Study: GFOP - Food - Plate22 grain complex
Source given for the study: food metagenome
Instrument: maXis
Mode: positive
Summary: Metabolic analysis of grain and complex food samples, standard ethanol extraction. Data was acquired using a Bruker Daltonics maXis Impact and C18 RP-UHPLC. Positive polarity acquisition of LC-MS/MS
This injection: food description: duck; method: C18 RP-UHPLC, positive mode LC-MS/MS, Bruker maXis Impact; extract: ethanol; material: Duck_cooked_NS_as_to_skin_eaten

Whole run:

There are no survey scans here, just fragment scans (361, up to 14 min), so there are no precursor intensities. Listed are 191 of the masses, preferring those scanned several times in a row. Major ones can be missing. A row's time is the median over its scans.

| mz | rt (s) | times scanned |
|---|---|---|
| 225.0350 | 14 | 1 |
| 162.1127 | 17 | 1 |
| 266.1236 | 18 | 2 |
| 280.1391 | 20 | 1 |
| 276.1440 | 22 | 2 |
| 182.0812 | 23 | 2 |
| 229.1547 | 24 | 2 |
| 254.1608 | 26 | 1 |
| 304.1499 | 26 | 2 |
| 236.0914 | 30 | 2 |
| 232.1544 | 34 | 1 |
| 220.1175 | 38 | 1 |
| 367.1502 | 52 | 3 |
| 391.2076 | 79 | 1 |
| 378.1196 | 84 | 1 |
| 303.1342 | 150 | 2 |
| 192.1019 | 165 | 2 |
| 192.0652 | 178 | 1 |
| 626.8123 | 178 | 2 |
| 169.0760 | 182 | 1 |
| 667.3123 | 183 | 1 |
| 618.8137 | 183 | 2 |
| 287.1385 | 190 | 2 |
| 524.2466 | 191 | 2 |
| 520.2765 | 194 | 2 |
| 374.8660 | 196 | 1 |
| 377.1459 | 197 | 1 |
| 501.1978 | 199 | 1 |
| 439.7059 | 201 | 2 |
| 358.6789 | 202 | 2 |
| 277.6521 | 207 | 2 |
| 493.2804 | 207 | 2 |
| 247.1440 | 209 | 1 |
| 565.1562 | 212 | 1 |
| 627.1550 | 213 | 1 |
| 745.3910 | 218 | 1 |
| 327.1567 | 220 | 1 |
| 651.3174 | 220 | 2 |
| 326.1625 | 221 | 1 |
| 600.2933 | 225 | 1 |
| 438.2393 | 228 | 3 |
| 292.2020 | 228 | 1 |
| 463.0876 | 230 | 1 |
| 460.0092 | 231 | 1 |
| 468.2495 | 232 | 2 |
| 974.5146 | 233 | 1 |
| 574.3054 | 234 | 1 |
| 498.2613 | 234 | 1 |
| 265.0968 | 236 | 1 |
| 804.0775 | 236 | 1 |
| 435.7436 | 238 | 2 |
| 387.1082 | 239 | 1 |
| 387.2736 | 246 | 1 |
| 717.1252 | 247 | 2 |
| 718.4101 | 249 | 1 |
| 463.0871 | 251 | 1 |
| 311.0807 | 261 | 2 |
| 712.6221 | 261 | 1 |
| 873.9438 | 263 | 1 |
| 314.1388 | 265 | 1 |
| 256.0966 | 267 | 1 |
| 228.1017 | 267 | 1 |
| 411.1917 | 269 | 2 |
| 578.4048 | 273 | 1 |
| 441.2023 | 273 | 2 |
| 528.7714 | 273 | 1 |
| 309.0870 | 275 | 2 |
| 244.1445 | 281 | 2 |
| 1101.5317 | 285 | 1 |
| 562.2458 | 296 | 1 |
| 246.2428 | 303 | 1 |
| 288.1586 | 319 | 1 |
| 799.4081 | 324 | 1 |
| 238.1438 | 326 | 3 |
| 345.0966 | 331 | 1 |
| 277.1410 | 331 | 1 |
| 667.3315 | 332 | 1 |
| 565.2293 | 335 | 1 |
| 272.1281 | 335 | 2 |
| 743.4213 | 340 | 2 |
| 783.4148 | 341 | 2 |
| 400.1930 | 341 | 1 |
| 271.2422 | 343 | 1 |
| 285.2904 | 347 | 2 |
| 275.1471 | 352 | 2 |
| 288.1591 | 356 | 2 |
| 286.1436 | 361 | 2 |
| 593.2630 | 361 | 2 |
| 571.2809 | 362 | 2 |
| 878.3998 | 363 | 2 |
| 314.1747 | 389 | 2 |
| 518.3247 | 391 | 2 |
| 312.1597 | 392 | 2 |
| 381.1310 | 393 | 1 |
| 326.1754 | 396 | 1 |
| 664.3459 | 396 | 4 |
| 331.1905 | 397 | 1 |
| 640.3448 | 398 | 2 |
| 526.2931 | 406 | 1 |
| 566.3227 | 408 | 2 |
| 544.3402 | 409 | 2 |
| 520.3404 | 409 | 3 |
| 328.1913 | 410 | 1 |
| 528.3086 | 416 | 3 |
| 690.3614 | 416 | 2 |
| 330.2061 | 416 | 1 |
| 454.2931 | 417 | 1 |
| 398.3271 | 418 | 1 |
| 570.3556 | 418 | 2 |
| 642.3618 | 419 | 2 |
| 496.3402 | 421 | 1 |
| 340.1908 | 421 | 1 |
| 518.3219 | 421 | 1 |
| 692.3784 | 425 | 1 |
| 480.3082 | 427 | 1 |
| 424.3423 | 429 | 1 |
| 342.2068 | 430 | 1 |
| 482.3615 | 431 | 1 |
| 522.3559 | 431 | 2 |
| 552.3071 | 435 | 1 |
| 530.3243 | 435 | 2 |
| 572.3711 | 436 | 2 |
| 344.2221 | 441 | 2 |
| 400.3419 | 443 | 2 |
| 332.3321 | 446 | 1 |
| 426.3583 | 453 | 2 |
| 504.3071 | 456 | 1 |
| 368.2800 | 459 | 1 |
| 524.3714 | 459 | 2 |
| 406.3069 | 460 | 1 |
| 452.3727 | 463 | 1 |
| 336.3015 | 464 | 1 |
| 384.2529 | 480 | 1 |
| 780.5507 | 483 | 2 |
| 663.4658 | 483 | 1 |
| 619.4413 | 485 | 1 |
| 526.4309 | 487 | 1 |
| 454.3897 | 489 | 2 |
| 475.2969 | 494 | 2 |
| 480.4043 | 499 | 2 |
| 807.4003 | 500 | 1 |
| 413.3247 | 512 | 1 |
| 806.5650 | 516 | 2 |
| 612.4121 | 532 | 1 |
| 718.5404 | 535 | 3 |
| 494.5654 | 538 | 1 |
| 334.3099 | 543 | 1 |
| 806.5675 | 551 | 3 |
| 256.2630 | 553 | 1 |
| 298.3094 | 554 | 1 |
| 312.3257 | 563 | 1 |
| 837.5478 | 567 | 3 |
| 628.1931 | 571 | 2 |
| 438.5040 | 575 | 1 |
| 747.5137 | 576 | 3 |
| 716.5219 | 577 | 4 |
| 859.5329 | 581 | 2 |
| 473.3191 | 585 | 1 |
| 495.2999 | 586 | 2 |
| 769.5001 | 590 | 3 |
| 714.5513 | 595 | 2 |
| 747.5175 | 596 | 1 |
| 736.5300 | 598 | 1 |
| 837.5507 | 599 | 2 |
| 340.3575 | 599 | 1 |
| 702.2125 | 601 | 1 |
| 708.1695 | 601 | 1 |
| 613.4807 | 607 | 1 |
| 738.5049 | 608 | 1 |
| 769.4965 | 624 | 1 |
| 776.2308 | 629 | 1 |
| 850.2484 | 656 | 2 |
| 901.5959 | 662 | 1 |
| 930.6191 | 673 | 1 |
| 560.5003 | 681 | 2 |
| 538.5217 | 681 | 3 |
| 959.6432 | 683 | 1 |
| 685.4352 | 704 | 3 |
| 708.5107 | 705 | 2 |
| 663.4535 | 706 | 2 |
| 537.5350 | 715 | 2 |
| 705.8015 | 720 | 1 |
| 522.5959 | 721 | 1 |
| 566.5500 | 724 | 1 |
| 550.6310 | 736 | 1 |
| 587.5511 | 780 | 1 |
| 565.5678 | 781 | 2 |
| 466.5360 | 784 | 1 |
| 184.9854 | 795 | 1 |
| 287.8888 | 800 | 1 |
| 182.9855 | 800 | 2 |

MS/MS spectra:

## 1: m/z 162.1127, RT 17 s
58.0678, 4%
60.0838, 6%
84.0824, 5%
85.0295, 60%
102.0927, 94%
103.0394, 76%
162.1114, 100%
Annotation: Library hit: Carnitine; C7H15NO3; [M+H]+; C[N+](C)(C)CC(O)CC(=O)[O-].
Peaks:
  85.0295 = C4H5O2+ acylcarnitine marker
  103.0394 = C4H7O3+ (C3H9N lost)
  162.1114 = precursor

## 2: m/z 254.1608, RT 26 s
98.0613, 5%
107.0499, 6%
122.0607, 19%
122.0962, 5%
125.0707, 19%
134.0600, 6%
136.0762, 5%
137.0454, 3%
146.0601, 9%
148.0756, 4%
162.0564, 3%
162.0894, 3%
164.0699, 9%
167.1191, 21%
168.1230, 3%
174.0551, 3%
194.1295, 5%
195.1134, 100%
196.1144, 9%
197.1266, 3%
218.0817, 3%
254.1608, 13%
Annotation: Tentatively Verpacamide A, NC(N)=NCCCC1NC(=O)C2CCCN2C1=O or a related isomer (C11H19N5O2, [M+H]+). A better scan would help confirm this. (p = 0.55).
Peaks:
  107.0499 = C7H7O+ (C4H13N5O lost)
  122.0607 = C7H8NO+ (C4H12N4O lost)
  122.0962 = C8H12N+ (C3H8N4O2 lost)
  125.0707 = C6H9N2O+ (C5H11N3O lost)
  134.0600 = C8H8NO+ (C3H12N4O lost)
  136.0762 = C8H10NO+ (C3H10N4O lost)
  146.0601 = C9H8NO+
  148.0756 = C9H10NO+ (C2H10N4O lost)
  167.1191 = C9H15N2O+ (C2H5N3O lost)
  194.1295 = C10H16N3O+ (CH4N2O lost)
  195.1134 = C10H15N2O2+ (CH5N3 lost)
  254.1608 = precursor

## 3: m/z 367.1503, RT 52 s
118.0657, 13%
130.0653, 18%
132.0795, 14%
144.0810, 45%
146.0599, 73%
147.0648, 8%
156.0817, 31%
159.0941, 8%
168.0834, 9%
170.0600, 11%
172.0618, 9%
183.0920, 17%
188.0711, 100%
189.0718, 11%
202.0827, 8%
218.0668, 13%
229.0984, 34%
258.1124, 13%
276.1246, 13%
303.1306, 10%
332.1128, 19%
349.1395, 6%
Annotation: Level 3: C17H22N2O7 | [M+H]+ | 1-beta-D-Glucopyranosyl-L-tryptophan or isomer | NC(Cc1cn(C2OC(CO)C(O)C(O)C2O)c2ccccc12)C(=O)O.
Peaks:
  118.0657 = C8H8N+
  130.0653 = C9H8N+
  144.0810 = C10H10N+
  146.0599 = C9H8NO+
  156.0817 = C11H10N+
  170.0600 = C11H8NO+ (C6H15NO6 lost)
  183.0920 = C12H11N2+ (C5H12O7 lost)
  188.0711 = C11H10NO2+ (C6H13NO5 lost)
  218.0668 = C8H12NO6+ (C9H11NO lost)
  229.0984 = C13H13N2O2+ (C4H10O5 lost)
  258.1124 = C15H16NO3+ (C2H7NO4 lost)
  276.1246 = C15H18NO4+ (C2H5NO3 lost)
  332.1128 = C17H18NO6+ (H2O + NH3 lost)

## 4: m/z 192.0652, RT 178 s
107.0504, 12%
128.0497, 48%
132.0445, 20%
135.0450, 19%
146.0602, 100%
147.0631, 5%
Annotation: [M+H]+ of C10H9NO3, probably (2-oxo-2,3-dihydro-1H-indol-3-yl)acetic acid, O=C(O)CC1C(O)=Nc2ccccc21. (p = 0.86). Likely class: Indoles and derivatives.
Peaks:
  128.0497 = C9H6N+ (CH2O2 + H2O lost)
  132.0445 = C8H6NO+ (C2H4O2 lost)
  135.0450 = C8H7O2+ (C2H3NO lost)
  146.0602 = C9H8NO+ (CH2O2 lost)
Chance of each structure for C10H9NO3 [M+H]+:
  (2-oxo-2,3-dihydro-1H-indol-3-yl)acetic acid, O=C(O)CC1C(O)=Nc2ccccc21, p=0.86
  other, p=0.14

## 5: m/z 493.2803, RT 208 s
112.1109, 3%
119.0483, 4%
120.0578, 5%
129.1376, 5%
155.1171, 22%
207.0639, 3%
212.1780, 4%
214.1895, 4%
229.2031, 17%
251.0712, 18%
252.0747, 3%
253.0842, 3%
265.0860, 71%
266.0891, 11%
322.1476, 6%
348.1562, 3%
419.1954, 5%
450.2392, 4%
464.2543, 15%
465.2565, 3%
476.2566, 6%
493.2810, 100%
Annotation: Tentatively O=C1C2c3cc(ccc3OC2c2ccc(O)cc2)C2CC(O)=NCCCN1CCCCNCCCN2 or a related isomer (C28H36N4O4, [M+H]+). (p = 0.51).
Peaks:
  229.2031 = C11H25N4O+
  251.0712 = C16H11O3+
  265.0860 = C17H13O3+
  419.1954 = C25H27N2O4+ (C3H10N2 lost)
  450.2392 = C26H32N3O4+ (C2H5N lost)
  464.2543 = C27H34N3O4+ (CH3N lost)
  476.2566 = C28H34N3O4+ (NH3 lost)
  493.2810 = precursor
Chance of each structure for C28H36N4O4 [M+H]+:
  O=C1C2c3cc(ccc3OC2c2ccc(O)cc2)C2CC(O)=NCCCN1CCCCNCCCN2, p=0.35
  O=C1CC2NCCCNCCCCN(CCCN1)C(=O)C=Cc1ccc(O)c(c1)Oc1ccc2cc1, p=0.12
  O=C1CC2NCCCNCCCCN(CCCN1)C(=O)C1c3c(cccc32)OC1c1ccc(O)cc1, p=0.11
  O=C1CC2NCCCCNCCCN(CCCN1)C(=O)C1c3cc2ccc3OC1c1ccc(O)cc1, p=0.06
  other, p=0.36

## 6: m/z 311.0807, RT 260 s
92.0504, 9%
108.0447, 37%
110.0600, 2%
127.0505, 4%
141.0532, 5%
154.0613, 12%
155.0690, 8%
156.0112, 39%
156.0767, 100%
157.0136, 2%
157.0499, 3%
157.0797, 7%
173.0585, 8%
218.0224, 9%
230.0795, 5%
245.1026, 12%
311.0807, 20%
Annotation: [M+H]+ of C12H14N4O4S, probably Sulfadimethoxine, COc1cc(NS(=O)(=O)c2ccc(N)cc2)nc(OC)n1. (p = 0.79). Likely class: Benzene and substituted derivatives.
Peaks:
  92.0504 = C6H6N+
  108.0447 = C6H6NO+
  154.0613 = C6H8N3O2+ (C6H7NO2S lost)
  156.0112 = C6H6NO2S+ (C6H9N3O2 lost)
  156.0767 = C6H10N3O2+ (C6H5NO2S lost)
  218.0224 = C6H8N3O4S+ (C6H7N lost)
  245.1026 = C12H13N4O2+ (H2O2S lost)
  311.0807 = precursor
Chance of each structure for C12H14N4O4S [M+H]+:
  Sulfadimethoxine, COc1cc(NS(=O)(=O)c2ccc(N)cc2)nc(OC)n1, p=0.79
  sulphamoprine, COc1cc(OC)nc(NS(=O)(=O)c2ccc(N)cc2)n1, p=0.09
  Sulfadoxine, COc1ncnc(NS(=O)(=O)c2ccc(N)cc2)c1OC, p=0.05
  other, p=0.07

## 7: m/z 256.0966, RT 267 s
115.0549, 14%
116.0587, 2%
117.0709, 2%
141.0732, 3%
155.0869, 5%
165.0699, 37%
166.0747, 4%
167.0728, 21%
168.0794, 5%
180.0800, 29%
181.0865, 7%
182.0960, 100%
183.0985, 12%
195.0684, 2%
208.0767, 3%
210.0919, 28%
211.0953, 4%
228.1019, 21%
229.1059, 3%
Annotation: Tentatively O=Cc1ccc2n1C(Cc1ccccc1)C(=O)OC2 (C15H13NO3, [M+H]+). (p = 0.63).
Peaks:
  115.0549 = C9H7+ (C6H7NO3 lost)
  165.0699 = C13H9+ (C2H5NO3 lost)
  167.0728 = C12H9N+•
  182.0960 = C13H12N+ (C2H2O3 lost)
  210.0919 = C14H12NO+ (CH2O2 lost)
  228.1019 = C14H14NO2+ (CO lost)
Chance of each structure for C15H13NO3 [M+H]+:
  O=Cc1ccc2n1C(Cc1ccccc1)C(=O)OC2, p=0.63
  O=C(O)Cc1cc2c([nH]1)C(=O)c1ccccc1CC2, p=0.04
  other, p=0.33

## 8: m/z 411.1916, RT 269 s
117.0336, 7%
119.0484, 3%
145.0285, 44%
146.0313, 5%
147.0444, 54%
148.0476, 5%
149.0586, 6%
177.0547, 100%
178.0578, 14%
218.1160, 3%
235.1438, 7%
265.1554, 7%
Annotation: [M+H]+ of C23H26N2O5, probably COc1cc(C=CC(=O)NCCCCNC(=O)C=Cc2ccc(O)cc2)ccc1O. (p = 0.72).
Peaks:
  117.0336 = C8H5O+
  145.0285 = C9H5O2+
  147.0444 = C9H7O2+ coumaroyl acylium
  177.0547 = C10H9O3+ feruloyl acylium
  235.1438 = C13H19N2O2+ (C10H8O3 lost)
  265.1554 = C14H21N2O3+ (C9H6O2 lost)
Chance of each structure for C23H26N2O5 [M+H]+:
  COc1cc(C=CC(=O)NCCCCNC(=O)C=Cc2ccc(O)cc2)ccc1O, p=0.72
  Coumaroyl feruloylputrescine, COc1cc(C=CC(=O)N(CCCCN)C(=O)C=Cc2ccc(O)cc2)ccc1O, p=0.04
  other, p=0.24

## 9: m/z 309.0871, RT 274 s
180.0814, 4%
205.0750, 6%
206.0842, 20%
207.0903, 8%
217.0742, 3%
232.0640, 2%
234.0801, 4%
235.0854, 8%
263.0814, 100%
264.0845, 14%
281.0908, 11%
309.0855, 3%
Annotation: [M+H]+ of C17H12N2O4, probably Flazin, O=C(O)c1cc2c([nH]c3ccccc32)c(-c2ccc(CO)o2)n1. (p = 0.81). Likely class: Harmala alkaloids.
Peaks:
  180.0814 = C13H10N+ (C4H3NO4 lost)
  206.0842 = C14H10N2+•
  263.0814 = C16H11N2O2+ (CH2O2 lost)
  309.0855 = precursor
Chance of each structure for C17H12N2O4 [M+H]+:
  Flazin, O=C(O)c1cc2c([nH]c3ccccc32)c(-c2ccc(CO)o2)n1, p=0.81
  other, p=0.19

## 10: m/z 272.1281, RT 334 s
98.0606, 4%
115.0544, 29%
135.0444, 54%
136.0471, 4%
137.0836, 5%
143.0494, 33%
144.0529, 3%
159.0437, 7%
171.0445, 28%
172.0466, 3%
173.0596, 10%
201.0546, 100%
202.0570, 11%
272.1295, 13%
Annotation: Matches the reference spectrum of Piperyline. Formula C16H17NO3, ion [M+H]+, structure C1CCCN1C(=O)C=CC=Cc1ccc2c(c1)OCO2.
Peaks:
  98.0606 = C5H8NO+ (C11H10O2 lost)
  115.0544 = C9H7+ (C7H11NO3 lost)
  135.0444 = C8H7O2+ (C8H11NO lost)
  143.0494 = C10H7O+ (C6H11NO2 lost)
  159.0437 = C10H7O2+ (C6H11NO lost)
  171.0445 = C11H7O2+ (C5H11NO lost)
  173.0596 = C11H9O2+ (C5H9NO lost)
  201.0546 = C12H9O3+ (C4H9N lost)
  272.1295 = precursor

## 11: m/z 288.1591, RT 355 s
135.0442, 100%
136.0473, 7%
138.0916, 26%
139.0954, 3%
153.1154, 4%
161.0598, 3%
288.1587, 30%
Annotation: Neutral formula C17H21NO3 ([M+H]+); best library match Piperanine, SMILES O=C(C=CCCc1ccc2c(c1)OCO2)N1CCCCC1. Compound class: Organoheterocyclic compounds > Benzodioxoles.
Peaks:
  135.0442 = C8H7O2+ methylenedioxybenzyl or methoxybenzoyl
  138.0916 = C8H12NO+ (C9H10O2 lost)
  161.0598 = C10H9O2+ (C7H13NO lost)
  288.1587 = precursor

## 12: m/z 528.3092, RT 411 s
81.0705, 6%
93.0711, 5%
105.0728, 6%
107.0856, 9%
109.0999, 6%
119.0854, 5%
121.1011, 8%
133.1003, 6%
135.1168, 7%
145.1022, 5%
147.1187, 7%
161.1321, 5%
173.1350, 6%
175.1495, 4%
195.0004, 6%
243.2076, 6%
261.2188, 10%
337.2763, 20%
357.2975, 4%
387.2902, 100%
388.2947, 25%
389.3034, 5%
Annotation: Level 3: LPE 22:5 | C27H46NO7P | [M+H]+.
Peaks:
  81.0705 = C6H9+
  107.0856 = C8H11+
  119.0854 = C9H11+
  121.1011 = C9H13+
  135.1168 = C10H15+
  145.1022 = C11H13+
  161.1321 = C12H17+
  387.2902 = C25H39O3+ (C2H8NO4P lost)

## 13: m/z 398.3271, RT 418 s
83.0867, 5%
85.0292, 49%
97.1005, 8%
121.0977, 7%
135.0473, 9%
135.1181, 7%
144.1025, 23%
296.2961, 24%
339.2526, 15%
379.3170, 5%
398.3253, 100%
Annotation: CAR 16:1, C23H43NO4, [M+H]+; acylcarnitine by its class-specific fragments.
Peaks:
  85.0292 = C4H5O2+
  97.1005 = C7H13+
  144.1025 = C7H14NO2+
  296.2961 = C19H38NO+ (C4H6O3 lost)
  339.2526 = C20H35O4+ (C3H9N lost)
  398.3253 = precursor

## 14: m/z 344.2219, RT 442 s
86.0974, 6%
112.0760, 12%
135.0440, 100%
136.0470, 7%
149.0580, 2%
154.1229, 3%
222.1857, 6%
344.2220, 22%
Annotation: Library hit: Piperolein B; C21H29NO3; [M+H]+; O=C(CCCCCCC=Cc1ccc2c(c1)OCO2)N1CCCCC1. Regioisomers cannot be ruled out by MS2. Belongs to Benzodioxoles.
Peaks:
  86.0974 = C5H12N+
  112.0760 = C6H10NO+
  135.0440 = C8H7O2+
  154.1229 = C9H16NO+ (C12H14O2 lost)
  222.1857 = C14H24NO+ (C7H6O2 lost)
  344.2220 = precursor

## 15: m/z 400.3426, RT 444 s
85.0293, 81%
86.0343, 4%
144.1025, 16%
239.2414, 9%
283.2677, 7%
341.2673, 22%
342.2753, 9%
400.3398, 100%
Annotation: Fragments are those of a acylcarnitine. Mass fits CAR 16:0, C23H45NO4, as [M+H]+. Branching and the place of the chain on the backbone are not determined.
Peaks:
  85.0293 = C4H5O2+
  144.1025 = C7H14NO2+
  400.3398 = precursor

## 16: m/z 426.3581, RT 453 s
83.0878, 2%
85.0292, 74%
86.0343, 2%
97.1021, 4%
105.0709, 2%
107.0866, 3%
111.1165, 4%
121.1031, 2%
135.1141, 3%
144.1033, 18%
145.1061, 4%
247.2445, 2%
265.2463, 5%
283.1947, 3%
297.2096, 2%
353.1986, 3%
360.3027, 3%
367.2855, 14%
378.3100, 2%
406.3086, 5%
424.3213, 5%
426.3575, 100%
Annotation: CAR 18:1, C25H47NO4, [M+H]+; acylcarnitine by its class-specific fragments. Double-bond position and branching are not determined.
Peaks:
  85.0292 = C4H5O2+
  97.1021 = C7H13+
  111.1165 = C8H15+
  367.2855 = C22H39O4+ (C3H9N lost)
  426.3575 = precursor

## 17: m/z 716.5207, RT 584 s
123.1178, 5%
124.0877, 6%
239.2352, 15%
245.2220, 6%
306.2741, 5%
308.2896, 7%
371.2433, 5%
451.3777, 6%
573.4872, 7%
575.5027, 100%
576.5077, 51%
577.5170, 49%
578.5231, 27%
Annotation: phosphatidylethanolamine; PE 34:2; C39H74NO8P; [M+H]+.
Peaks:
  123.1178 = C9H15+
  451.3777 = C28H51O4+
  573.4872 = C37H65O4+
  575.5027 = C37H67O4+ (C2H8NO4P lost)

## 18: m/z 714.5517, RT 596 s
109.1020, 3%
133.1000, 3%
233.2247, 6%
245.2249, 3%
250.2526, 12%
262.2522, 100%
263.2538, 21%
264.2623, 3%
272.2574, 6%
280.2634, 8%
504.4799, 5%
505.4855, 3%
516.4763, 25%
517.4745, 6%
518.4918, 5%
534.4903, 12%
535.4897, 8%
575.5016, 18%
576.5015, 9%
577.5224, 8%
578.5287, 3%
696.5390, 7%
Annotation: Tentatively the lipid HexCer 34:2;O3 (C40H75NO9, [M+H]+). (p = 0.52).
Peaks:
  250.2526 = C17H32N+
  262.2522 = C18H32N+
  280.2634 = C18H34NO+
  504.4799 = C33H62NO2+
  518.4918 = C34H64NO2+ (C6H12O7 lost)
  534.4903 = C34H64NO3+ (C6H12O6 lost)
  535.4897 = C38H63O+
  575.5016 = C37H67O4+ (C3H9NO5 lost)
  576.5015 = C36H66NO4+ (C4H10O5 lost)
  577.5224 = C37H69O4+ (C3H7NO5 lost)
  696.5390 = C40H74NO8+ (H2O lost)

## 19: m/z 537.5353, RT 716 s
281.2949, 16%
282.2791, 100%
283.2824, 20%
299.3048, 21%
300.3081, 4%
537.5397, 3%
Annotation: Tentatively N-[2-(hexadecanoylamino)ethyl]hexadecanamide, CCCCCCCCCCCCCCCC(=O)NCCNC(=O)CCCCCCCCCCCCCCC or a related isomer (C34H68N2O2, [M+H]+). (p = 0.68). Likely class: Fatty Acyls.
Peaks:
  281.2949 = C18H37N2+
  282.2791 = C18H36NO+
  299.3048 = C18H39N2O+
  537.5397 = precursor

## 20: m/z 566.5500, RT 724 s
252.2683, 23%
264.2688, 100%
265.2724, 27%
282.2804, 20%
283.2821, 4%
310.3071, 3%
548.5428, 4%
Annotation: Cer 18:1;O2/18:0, C36H71NO3, [M+H]+; ceramide by its class-specific fragments.
Peaks:
  252.2683 = C17H34N+
  264.2688 = C18H34N+
  282.2804 = C18H36NO+

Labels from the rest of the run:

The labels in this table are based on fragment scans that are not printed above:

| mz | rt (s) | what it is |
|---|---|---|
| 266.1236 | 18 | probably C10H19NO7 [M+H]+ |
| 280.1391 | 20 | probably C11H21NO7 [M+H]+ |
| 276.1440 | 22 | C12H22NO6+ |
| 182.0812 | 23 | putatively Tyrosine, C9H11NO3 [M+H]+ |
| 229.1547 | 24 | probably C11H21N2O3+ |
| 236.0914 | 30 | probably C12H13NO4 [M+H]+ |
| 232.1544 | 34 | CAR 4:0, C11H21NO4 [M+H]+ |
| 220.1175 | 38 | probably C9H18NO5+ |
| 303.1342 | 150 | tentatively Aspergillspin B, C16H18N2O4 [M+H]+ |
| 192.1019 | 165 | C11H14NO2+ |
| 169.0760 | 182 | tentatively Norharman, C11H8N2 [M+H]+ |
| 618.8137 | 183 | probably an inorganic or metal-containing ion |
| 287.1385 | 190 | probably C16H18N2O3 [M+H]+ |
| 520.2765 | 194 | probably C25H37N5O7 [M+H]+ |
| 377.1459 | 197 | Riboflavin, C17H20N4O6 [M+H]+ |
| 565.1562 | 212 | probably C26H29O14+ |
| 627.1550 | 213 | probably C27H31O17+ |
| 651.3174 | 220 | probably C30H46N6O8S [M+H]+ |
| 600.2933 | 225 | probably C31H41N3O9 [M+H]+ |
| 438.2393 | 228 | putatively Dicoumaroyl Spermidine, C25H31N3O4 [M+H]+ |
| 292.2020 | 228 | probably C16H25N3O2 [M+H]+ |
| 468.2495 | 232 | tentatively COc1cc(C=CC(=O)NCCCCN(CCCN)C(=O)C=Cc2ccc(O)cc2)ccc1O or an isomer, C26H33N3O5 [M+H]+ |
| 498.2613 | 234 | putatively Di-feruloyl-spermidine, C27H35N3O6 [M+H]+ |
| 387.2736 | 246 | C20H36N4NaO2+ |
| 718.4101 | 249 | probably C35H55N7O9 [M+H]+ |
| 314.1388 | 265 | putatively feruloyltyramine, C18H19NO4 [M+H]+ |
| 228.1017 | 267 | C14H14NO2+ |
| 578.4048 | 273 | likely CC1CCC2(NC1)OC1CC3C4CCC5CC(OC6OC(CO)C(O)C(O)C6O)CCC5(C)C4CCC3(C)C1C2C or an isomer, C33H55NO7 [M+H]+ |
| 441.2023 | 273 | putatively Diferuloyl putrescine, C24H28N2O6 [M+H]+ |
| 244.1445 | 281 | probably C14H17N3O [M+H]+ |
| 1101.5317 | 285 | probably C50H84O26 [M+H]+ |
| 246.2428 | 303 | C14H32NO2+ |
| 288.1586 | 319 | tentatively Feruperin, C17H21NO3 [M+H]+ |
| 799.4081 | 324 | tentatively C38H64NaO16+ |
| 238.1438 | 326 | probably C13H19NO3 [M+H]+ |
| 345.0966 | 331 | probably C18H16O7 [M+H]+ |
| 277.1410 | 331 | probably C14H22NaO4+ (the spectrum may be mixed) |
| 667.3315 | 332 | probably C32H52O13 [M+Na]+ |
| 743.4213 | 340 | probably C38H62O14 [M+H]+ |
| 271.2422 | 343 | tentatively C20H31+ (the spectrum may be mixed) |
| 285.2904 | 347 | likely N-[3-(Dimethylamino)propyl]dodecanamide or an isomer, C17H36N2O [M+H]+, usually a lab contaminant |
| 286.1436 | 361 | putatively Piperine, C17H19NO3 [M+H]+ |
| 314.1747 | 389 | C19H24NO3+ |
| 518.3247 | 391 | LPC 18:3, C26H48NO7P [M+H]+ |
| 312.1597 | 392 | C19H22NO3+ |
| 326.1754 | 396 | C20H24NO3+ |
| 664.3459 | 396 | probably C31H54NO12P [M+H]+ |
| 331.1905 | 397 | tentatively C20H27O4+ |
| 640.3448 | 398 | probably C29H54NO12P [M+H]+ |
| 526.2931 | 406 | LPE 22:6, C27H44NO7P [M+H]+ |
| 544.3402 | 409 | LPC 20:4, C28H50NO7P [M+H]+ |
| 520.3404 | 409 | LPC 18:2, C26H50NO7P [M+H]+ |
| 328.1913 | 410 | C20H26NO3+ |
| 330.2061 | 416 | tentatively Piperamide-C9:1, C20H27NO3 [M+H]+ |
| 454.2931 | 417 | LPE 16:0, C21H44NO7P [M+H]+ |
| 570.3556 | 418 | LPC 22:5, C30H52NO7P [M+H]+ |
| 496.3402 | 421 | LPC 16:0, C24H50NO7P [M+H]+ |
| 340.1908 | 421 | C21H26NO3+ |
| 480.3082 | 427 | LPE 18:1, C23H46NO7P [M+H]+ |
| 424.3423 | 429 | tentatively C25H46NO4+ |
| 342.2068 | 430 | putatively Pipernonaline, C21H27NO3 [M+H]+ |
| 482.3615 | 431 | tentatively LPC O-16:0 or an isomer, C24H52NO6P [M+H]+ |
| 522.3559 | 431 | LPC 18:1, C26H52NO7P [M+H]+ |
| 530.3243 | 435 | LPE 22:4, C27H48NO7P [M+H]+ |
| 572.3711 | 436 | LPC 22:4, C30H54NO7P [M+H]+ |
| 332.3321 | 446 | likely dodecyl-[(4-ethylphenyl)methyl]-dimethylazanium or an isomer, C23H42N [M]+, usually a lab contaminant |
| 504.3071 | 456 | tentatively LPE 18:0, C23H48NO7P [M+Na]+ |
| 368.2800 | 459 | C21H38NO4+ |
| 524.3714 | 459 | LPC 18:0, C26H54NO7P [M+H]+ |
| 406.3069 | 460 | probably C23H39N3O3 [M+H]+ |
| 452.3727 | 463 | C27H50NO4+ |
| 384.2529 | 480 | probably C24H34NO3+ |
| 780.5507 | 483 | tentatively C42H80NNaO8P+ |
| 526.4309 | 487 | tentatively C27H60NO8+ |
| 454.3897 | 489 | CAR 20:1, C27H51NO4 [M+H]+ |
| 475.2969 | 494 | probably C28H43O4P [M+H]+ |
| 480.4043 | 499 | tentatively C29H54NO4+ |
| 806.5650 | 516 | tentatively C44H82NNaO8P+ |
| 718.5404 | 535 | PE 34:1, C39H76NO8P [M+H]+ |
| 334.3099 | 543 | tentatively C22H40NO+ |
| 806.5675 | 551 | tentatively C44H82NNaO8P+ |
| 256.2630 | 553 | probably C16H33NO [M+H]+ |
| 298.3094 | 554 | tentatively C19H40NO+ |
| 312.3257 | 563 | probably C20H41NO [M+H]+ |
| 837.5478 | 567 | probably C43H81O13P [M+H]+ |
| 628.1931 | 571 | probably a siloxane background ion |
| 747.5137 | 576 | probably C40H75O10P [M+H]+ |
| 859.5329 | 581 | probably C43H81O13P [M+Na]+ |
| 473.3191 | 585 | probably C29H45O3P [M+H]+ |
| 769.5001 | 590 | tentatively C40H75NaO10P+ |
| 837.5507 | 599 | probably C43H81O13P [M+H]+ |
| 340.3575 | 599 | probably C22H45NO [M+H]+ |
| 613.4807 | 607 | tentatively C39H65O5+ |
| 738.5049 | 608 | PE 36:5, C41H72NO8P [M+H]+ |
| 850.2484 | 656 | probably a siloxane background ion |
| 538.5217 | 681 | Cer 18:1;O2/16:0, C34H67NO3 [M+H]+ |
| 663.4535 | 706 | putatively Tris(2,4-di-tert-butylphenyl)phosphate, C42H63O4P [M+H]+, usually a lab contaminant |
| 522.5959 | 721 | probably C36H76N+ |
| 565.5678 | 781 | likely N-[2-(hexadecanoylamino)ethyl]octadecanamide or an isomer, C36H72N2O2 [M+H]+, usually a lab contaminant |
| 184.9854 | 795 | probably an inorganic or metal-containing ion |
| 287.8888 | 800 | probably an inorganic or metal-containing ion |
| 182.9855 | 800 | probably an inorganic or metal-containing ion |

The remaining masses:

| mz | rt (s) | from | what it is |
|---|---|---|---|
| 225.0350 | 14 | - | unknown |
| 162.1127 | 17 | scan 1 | putatively Carnitine, C7H15NO3 [M+H]+ |
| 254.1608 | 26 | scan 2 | tentatively Verpacamide A or an isomer, C11H19N5O2 [M+H]+ |
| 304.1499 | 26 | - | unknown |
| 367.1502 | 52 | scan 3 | tentatively 1-beta-D-Glucopyranosyl-L-tryptophan or an isomer, C17H22N2O7 [M+H]+ |
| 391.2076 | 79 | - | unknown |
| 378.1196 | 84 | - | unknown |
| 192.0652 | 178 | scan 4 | likely (2-oxo-2,3-dihydro-1H-indol-3-yl)acetic acid, C10H9NO3 [M+H]+ |
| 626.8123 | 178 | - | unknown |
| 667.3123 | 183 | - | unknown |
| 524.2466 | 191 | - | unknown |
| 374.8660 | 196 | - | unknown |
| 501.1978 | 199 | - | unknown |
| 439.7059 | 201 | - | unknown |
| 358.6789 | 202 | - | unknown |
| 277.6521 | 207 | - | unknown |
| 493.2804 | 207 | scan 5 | tentatively O=C1C2c3cc(ccc3OC2c2ccc(O)cc2)C2CC(O)=NCCCN1CCCCNCCCN2 or an isomer, C28H36N4O4 [M+H]+ |
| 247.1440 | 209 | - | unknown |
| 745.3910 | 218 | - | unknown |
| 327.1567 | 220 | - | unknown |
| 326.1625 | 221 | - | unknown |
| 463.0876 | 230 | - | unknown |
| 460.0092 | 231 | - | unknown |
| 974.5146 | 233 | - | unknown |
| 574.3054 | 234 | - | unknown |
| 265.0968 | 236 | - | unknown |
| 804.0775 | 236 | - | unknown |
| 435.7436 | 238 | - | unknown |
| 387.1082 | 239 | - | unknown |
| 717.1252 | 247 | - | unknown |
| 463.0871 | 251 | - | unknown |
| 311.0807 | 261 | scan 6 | likely Sulfadimethoxine, C12H14N4O4S [M+H]+, often an added standard |
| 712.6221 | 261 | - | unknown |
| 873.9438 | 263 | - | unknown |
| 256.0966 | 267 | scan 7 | tentatively O=Cc1ccc2n1C(Cc1ccccc1)C(=O)OC2, C15H13NO3 [M+H]+ |
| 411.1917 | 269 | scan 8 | likely COc1cc(C=CC(=O)NCCCCNC(=O)C=Cc2ccc(O)cc2)ccc1O, C23H26N2O5 [M+H]+ |
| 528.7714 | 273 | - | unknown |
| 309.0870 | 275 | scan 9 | likely Flazin, C17H12N2O4 [M+H]+ |
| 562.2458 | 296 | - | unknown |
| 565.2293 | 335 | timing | probably [2M+Na]+ of the molecule that gives 272.1281 (putatively Piperyline) |
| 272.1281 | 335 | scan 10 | putatively Piperyline, C16H17NO3 [M+H]+ |
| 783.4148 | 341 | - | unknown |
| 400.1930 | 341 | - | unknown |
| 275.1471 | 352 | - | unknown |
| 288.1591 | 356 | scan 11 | putatively Piperanine, C17H21NO3 [M+H]+ |
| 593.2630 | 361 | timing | probably [2M+Na]+ of the molecule that gives 286.1436 (putatively Piperine) |
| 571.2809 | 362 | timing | probably [2M+H]+ of the molecule that gives 286.1436 (putatively Piperine) |
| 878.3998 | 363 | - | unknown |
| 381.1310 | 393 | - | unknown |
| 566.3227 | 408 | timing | probably [M+Na]+ of the molecule that gives 544.3402 (LPC 20:4) |
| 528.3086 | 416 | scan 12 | LPE 22:5, C27H46NO7P [M+H]+ |
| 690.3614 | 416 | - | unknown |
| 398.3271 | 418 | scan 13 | CAR 16:1, C23H43NO4 [M+H]+ |
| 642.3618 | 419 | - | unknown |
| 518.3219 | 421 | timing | probably [M+Na]+ of the molecule that gives 496.3402 (LPC 16:0) |
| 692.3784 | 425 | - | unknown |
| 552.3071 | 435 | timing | probably [M+Na]+ of the molecule that gives 530.3243 (LPE 22:4) |
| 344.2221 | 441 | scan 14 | putatively Piperolein B, C21H29NO3 [M+H]+ |
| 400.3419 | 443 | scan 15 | CAR 16:0, C23H45NO4 [M+H]+ |
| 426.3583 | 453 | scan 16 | CAR 18:1, C25H47NO4 [M+H]+ |
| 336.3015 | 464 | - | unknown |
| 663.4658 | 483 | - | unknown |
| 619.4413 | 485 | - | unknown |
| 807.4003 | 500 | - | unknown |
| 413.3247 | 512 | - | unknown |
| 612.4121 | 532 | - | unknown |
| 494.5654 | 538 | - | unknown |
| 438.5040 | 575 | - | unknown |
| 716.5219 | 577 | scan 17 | PE 34:2, C39H74NO8P [M+H]+ |
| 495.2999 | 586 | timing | probably [M+Na]+ of the molecule that gives 473.3191 (C29H45O3P) |
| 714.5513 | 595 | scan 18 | tentatively HexCer 34:2;O3, C40H75NO9 [M+H]+ |
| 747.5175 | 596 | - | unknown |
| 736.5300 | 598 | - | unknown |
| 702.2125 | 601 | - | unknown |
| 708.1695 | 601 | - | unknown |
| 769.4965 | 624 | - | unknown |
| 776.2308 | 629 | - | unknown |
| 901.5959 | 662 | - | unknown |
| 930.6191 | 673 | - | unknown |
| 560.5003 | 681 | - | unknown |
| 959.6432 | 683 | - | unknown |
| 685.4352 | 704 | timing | probably [M+Na]+ of the molecule that gives 663.4535 (putatively Tris(2,4-di-tert-butylphenyl)phosphate), usually a lab contaminant |
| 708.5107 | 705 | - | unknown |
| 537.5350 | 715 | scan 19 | tentatively N-[2-(hexadecanoylamino)ethyl]hexadecanamide or an isomer, C34H68N2O2 [M+H]+, usually a lab contaminant |
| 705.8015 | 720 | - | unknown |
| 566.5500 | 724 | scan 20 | Cer 18:1;O2/18:0, C36H71NO3 [M+H]+ |
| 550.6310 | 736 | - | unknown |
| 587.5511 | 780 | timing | probably [M+Na]+ of the molecule that gives 565.5678 (likely N-[2-(hexadecanoylamino)ethyl]octadecanamide or an isomer), usually a lab contaminant |
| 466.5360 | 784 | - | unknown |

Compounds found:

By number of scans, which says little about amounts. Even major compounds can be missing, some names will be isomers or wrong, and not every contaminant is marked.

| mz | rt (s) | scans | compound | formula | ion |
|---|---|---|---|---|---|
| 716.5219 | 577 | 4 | PE 34:2 | C39H74NO8P | [M+H]+ |
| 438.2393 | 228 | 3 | putatively Dicoumaroyl Spermidine | C25H31N3O4 | [M+H]+ |
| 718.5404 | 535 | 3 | PE 34:1 | C39H76NO8P | [M+H]+ |
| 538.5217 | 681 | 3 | Cer 18:1;O2/16:0 | C34H67NO3 | [M+H]+ |
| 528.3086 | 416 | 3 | LPE 22:5 | C27H46NO7P | [M+H]+ |
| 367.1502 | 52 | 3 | tentatively 1-beta-D-Glucopyranosyl-L-tryptophan or an isomer | C17H22N2O7 | [M+H]+ |
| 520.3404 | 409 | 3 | LPC 18:2 | C26H50NO7P | [M+H]+ |
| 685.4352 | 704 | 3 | putatively Tris(2,4-di-tert-butylphenyl)phosphate, usually a lab contaminant | C42H63O4P | probably [M+Na]+ |
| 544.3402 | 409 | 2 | LPC 20:4 | C28H50NO7P | [M+H]+ |
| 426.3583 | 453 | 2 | CAR 18:1 | C25H47NO4 | [M+H]+ |
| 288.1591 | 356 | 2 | putatively Piperanine | C17H21NO3 | [M+H]+ |
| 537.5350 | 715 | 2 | tentatively N-[2-(hexadecanoylamino)ethyl]hexadecanamide or an isomer, usually a lab contaminant | C34H68N2O2 | [M+H]+ |
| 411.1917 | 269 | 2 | likely COc1cc(C=CC(=O)NCCCCNC(=O)C=Cc2ccc(O)cc2)ccc1O | C23H26N2O5 | [M+H]+ |
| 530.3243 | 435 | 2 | LPE 22:4 | C27H48NO7P | [M+H]+ |
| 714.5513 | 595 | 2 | tentatively HexCer 34:2;O3 | C40H75NO9 | [M+H]+ |
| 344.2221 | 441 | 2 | putatively Piperolein B | C21H29NO3 | [M+H]+ |
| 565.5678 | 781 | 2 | likely N-[2-(hexadecanoylamino)ethyl]octadecanamide or an isomer, usually a lab contaminant | C36H72N2O2 | [M+H]+ |
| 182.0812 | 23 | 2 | putatively Tyrosine | C9H11NO3 | [M+H]+ |
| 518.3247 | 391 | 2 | LPC 18:3 | C26H48NO7P | [M+H]+ |
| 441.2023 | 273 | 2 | putatively Diferuloyl putrescine | C24H28N2O6 | [M+H]+ |
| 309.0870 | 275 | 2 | likely Flazin | C17H12N2O4 | [M+H]+ |
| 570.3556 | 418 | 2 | LPC 22:5 | C30H52NO7P | [M+H]+ |
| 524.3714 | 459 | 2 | LPC 18:0 | C26H54NO7P | [M+H]+ |
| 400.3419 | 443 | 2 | CAR 16:0 | C23H45NO4 | [M+H]+ |
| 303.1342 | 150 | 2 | tentatively Aspergillspin B | C16H18N2O4 | [M+H]+ |
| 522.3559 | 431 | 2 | LPC 18:1 | C26H52NO7P | [M+H]+ |
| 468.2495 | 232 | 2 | tentatively COc1cc(C=CC(=O)NCCCCN(CCCN)C(=O)C=Cc2ccc(O)cc2)ccc1O or an isomer | C26H33N3O5 | [M+H]+ |
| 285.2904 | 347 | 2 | likely N-[3-(Dimethylamino)propyl]dodecanamide or an isomer, usually a lab contaminant | C17H36N2O | [M+H]+ |
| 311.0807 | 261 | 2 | likely Sulfadimethoxine, often an added standard | C12H14N4O4S | [M+H]+ |
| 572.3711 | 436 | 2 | LPC 22:4 | C30H54NO7P | [M+H]+ |
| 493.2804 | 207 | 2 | tentatively O=C1C2c3cc(ccc3OC2c2ccc(O)cc2)C2CC(O)=NCCCN1CCCCNCCCN2 or an isomer | C28H36N4O4 | [M+H]+ |
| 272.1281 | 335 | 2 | putatively Piperyline | C16H17NO3 | [M+H]+ |
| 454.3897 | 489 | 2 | CAR 20:1 | C27H51NO4 | [M+H]+ |
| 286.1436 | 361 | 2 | putatively Piperine | C17H19NO3 | [M+H]+ |
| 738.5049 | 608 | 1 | PE 36:5 | C41H72NO8P | [M+H]+ |
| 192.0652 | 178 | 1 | likely (2-oxo-2,3-dihydro-1H-indol-3-yl)acetic acid | C10H9NO3 | [M+H]+ |
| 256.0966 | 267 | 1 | tentatively O=Cc1ccc2n1C(Cc1ccccc1)C(=O)OC2 | C15H13NO3 | [M+H]+ |
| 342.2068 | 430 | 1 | putatively Pipernonaline | C21H27NO3 | [M+H]+ |
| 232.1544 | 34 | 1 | CAR 4:0 | C11H21NO4 | [M+H]+ |
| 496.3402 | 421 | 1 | LPC 16:0 | C24H50NO7P | [M+H]+ |
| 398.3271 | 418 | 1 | CAR 16:1 | C23H43NO4 | [M+H]+ |
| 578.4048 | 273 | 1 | likely CC1CCC2(NC1)OC1CC3C4CCC5CC(OC6OC(CO)C(O)C(O)C6O)CCC5(C)C4CCC3(C)C1C2C or an isomer | C33H55NO7 | [M+H]+ |
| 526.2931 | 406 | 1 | LPE 22:6 | C27H44NO7P | [M+H]+ |
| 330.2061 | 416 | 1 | tentatively Piperamide-C9:1 | C20H27NO3 | [M+H]+ |
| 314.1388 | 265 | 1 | putatively feruloyltyramine | C18H19NO4 | [M+H]+ |
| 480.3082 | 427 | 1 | LPE 18:1 | C23H46NO7P | [M+H]+ |
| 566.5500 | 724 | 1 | Cer 18:1;O2/18:0 | C36H71NO3 | [M+H]+ |
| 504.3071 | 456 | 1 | tentatively LPE 18:0 | C23H48NO7P | [M+Na]+ |
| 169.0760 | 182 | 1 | tentatively Norharman | C11H8N2 | [M+H]+ |
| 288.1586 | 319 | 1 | tentatively Feruperin | C17H21NO3 | [M+H]+ |
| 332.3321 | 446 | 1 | likely dodecyl-[(4-ethylphenyl)methyl]-dimethylazanium or an isomer, usually a lab contaminant | C23H42N | [M]+ |
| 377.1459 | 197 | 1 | Riboflavin | C17H20N4O6 | [M+H]+ |
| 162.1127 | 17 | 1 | putatively Carnitine | C7H15NO3 | [M+H]+ |
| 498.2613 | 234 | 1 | putatively Di-feruloyl-spermidine | C27H35N3O6 | [M+H]+ |
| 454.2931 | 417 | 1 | LPE 16:0 | C21H44NO7P | [M+H]+ |
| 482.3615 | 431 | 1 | tentatively LPC O-16:0 or an isomer | C24H52NO6P | [M+H]+ |
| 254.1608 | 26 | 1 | tentatively Verpacamide A or an isomer | C11H19N5O2 | [M+H]+ |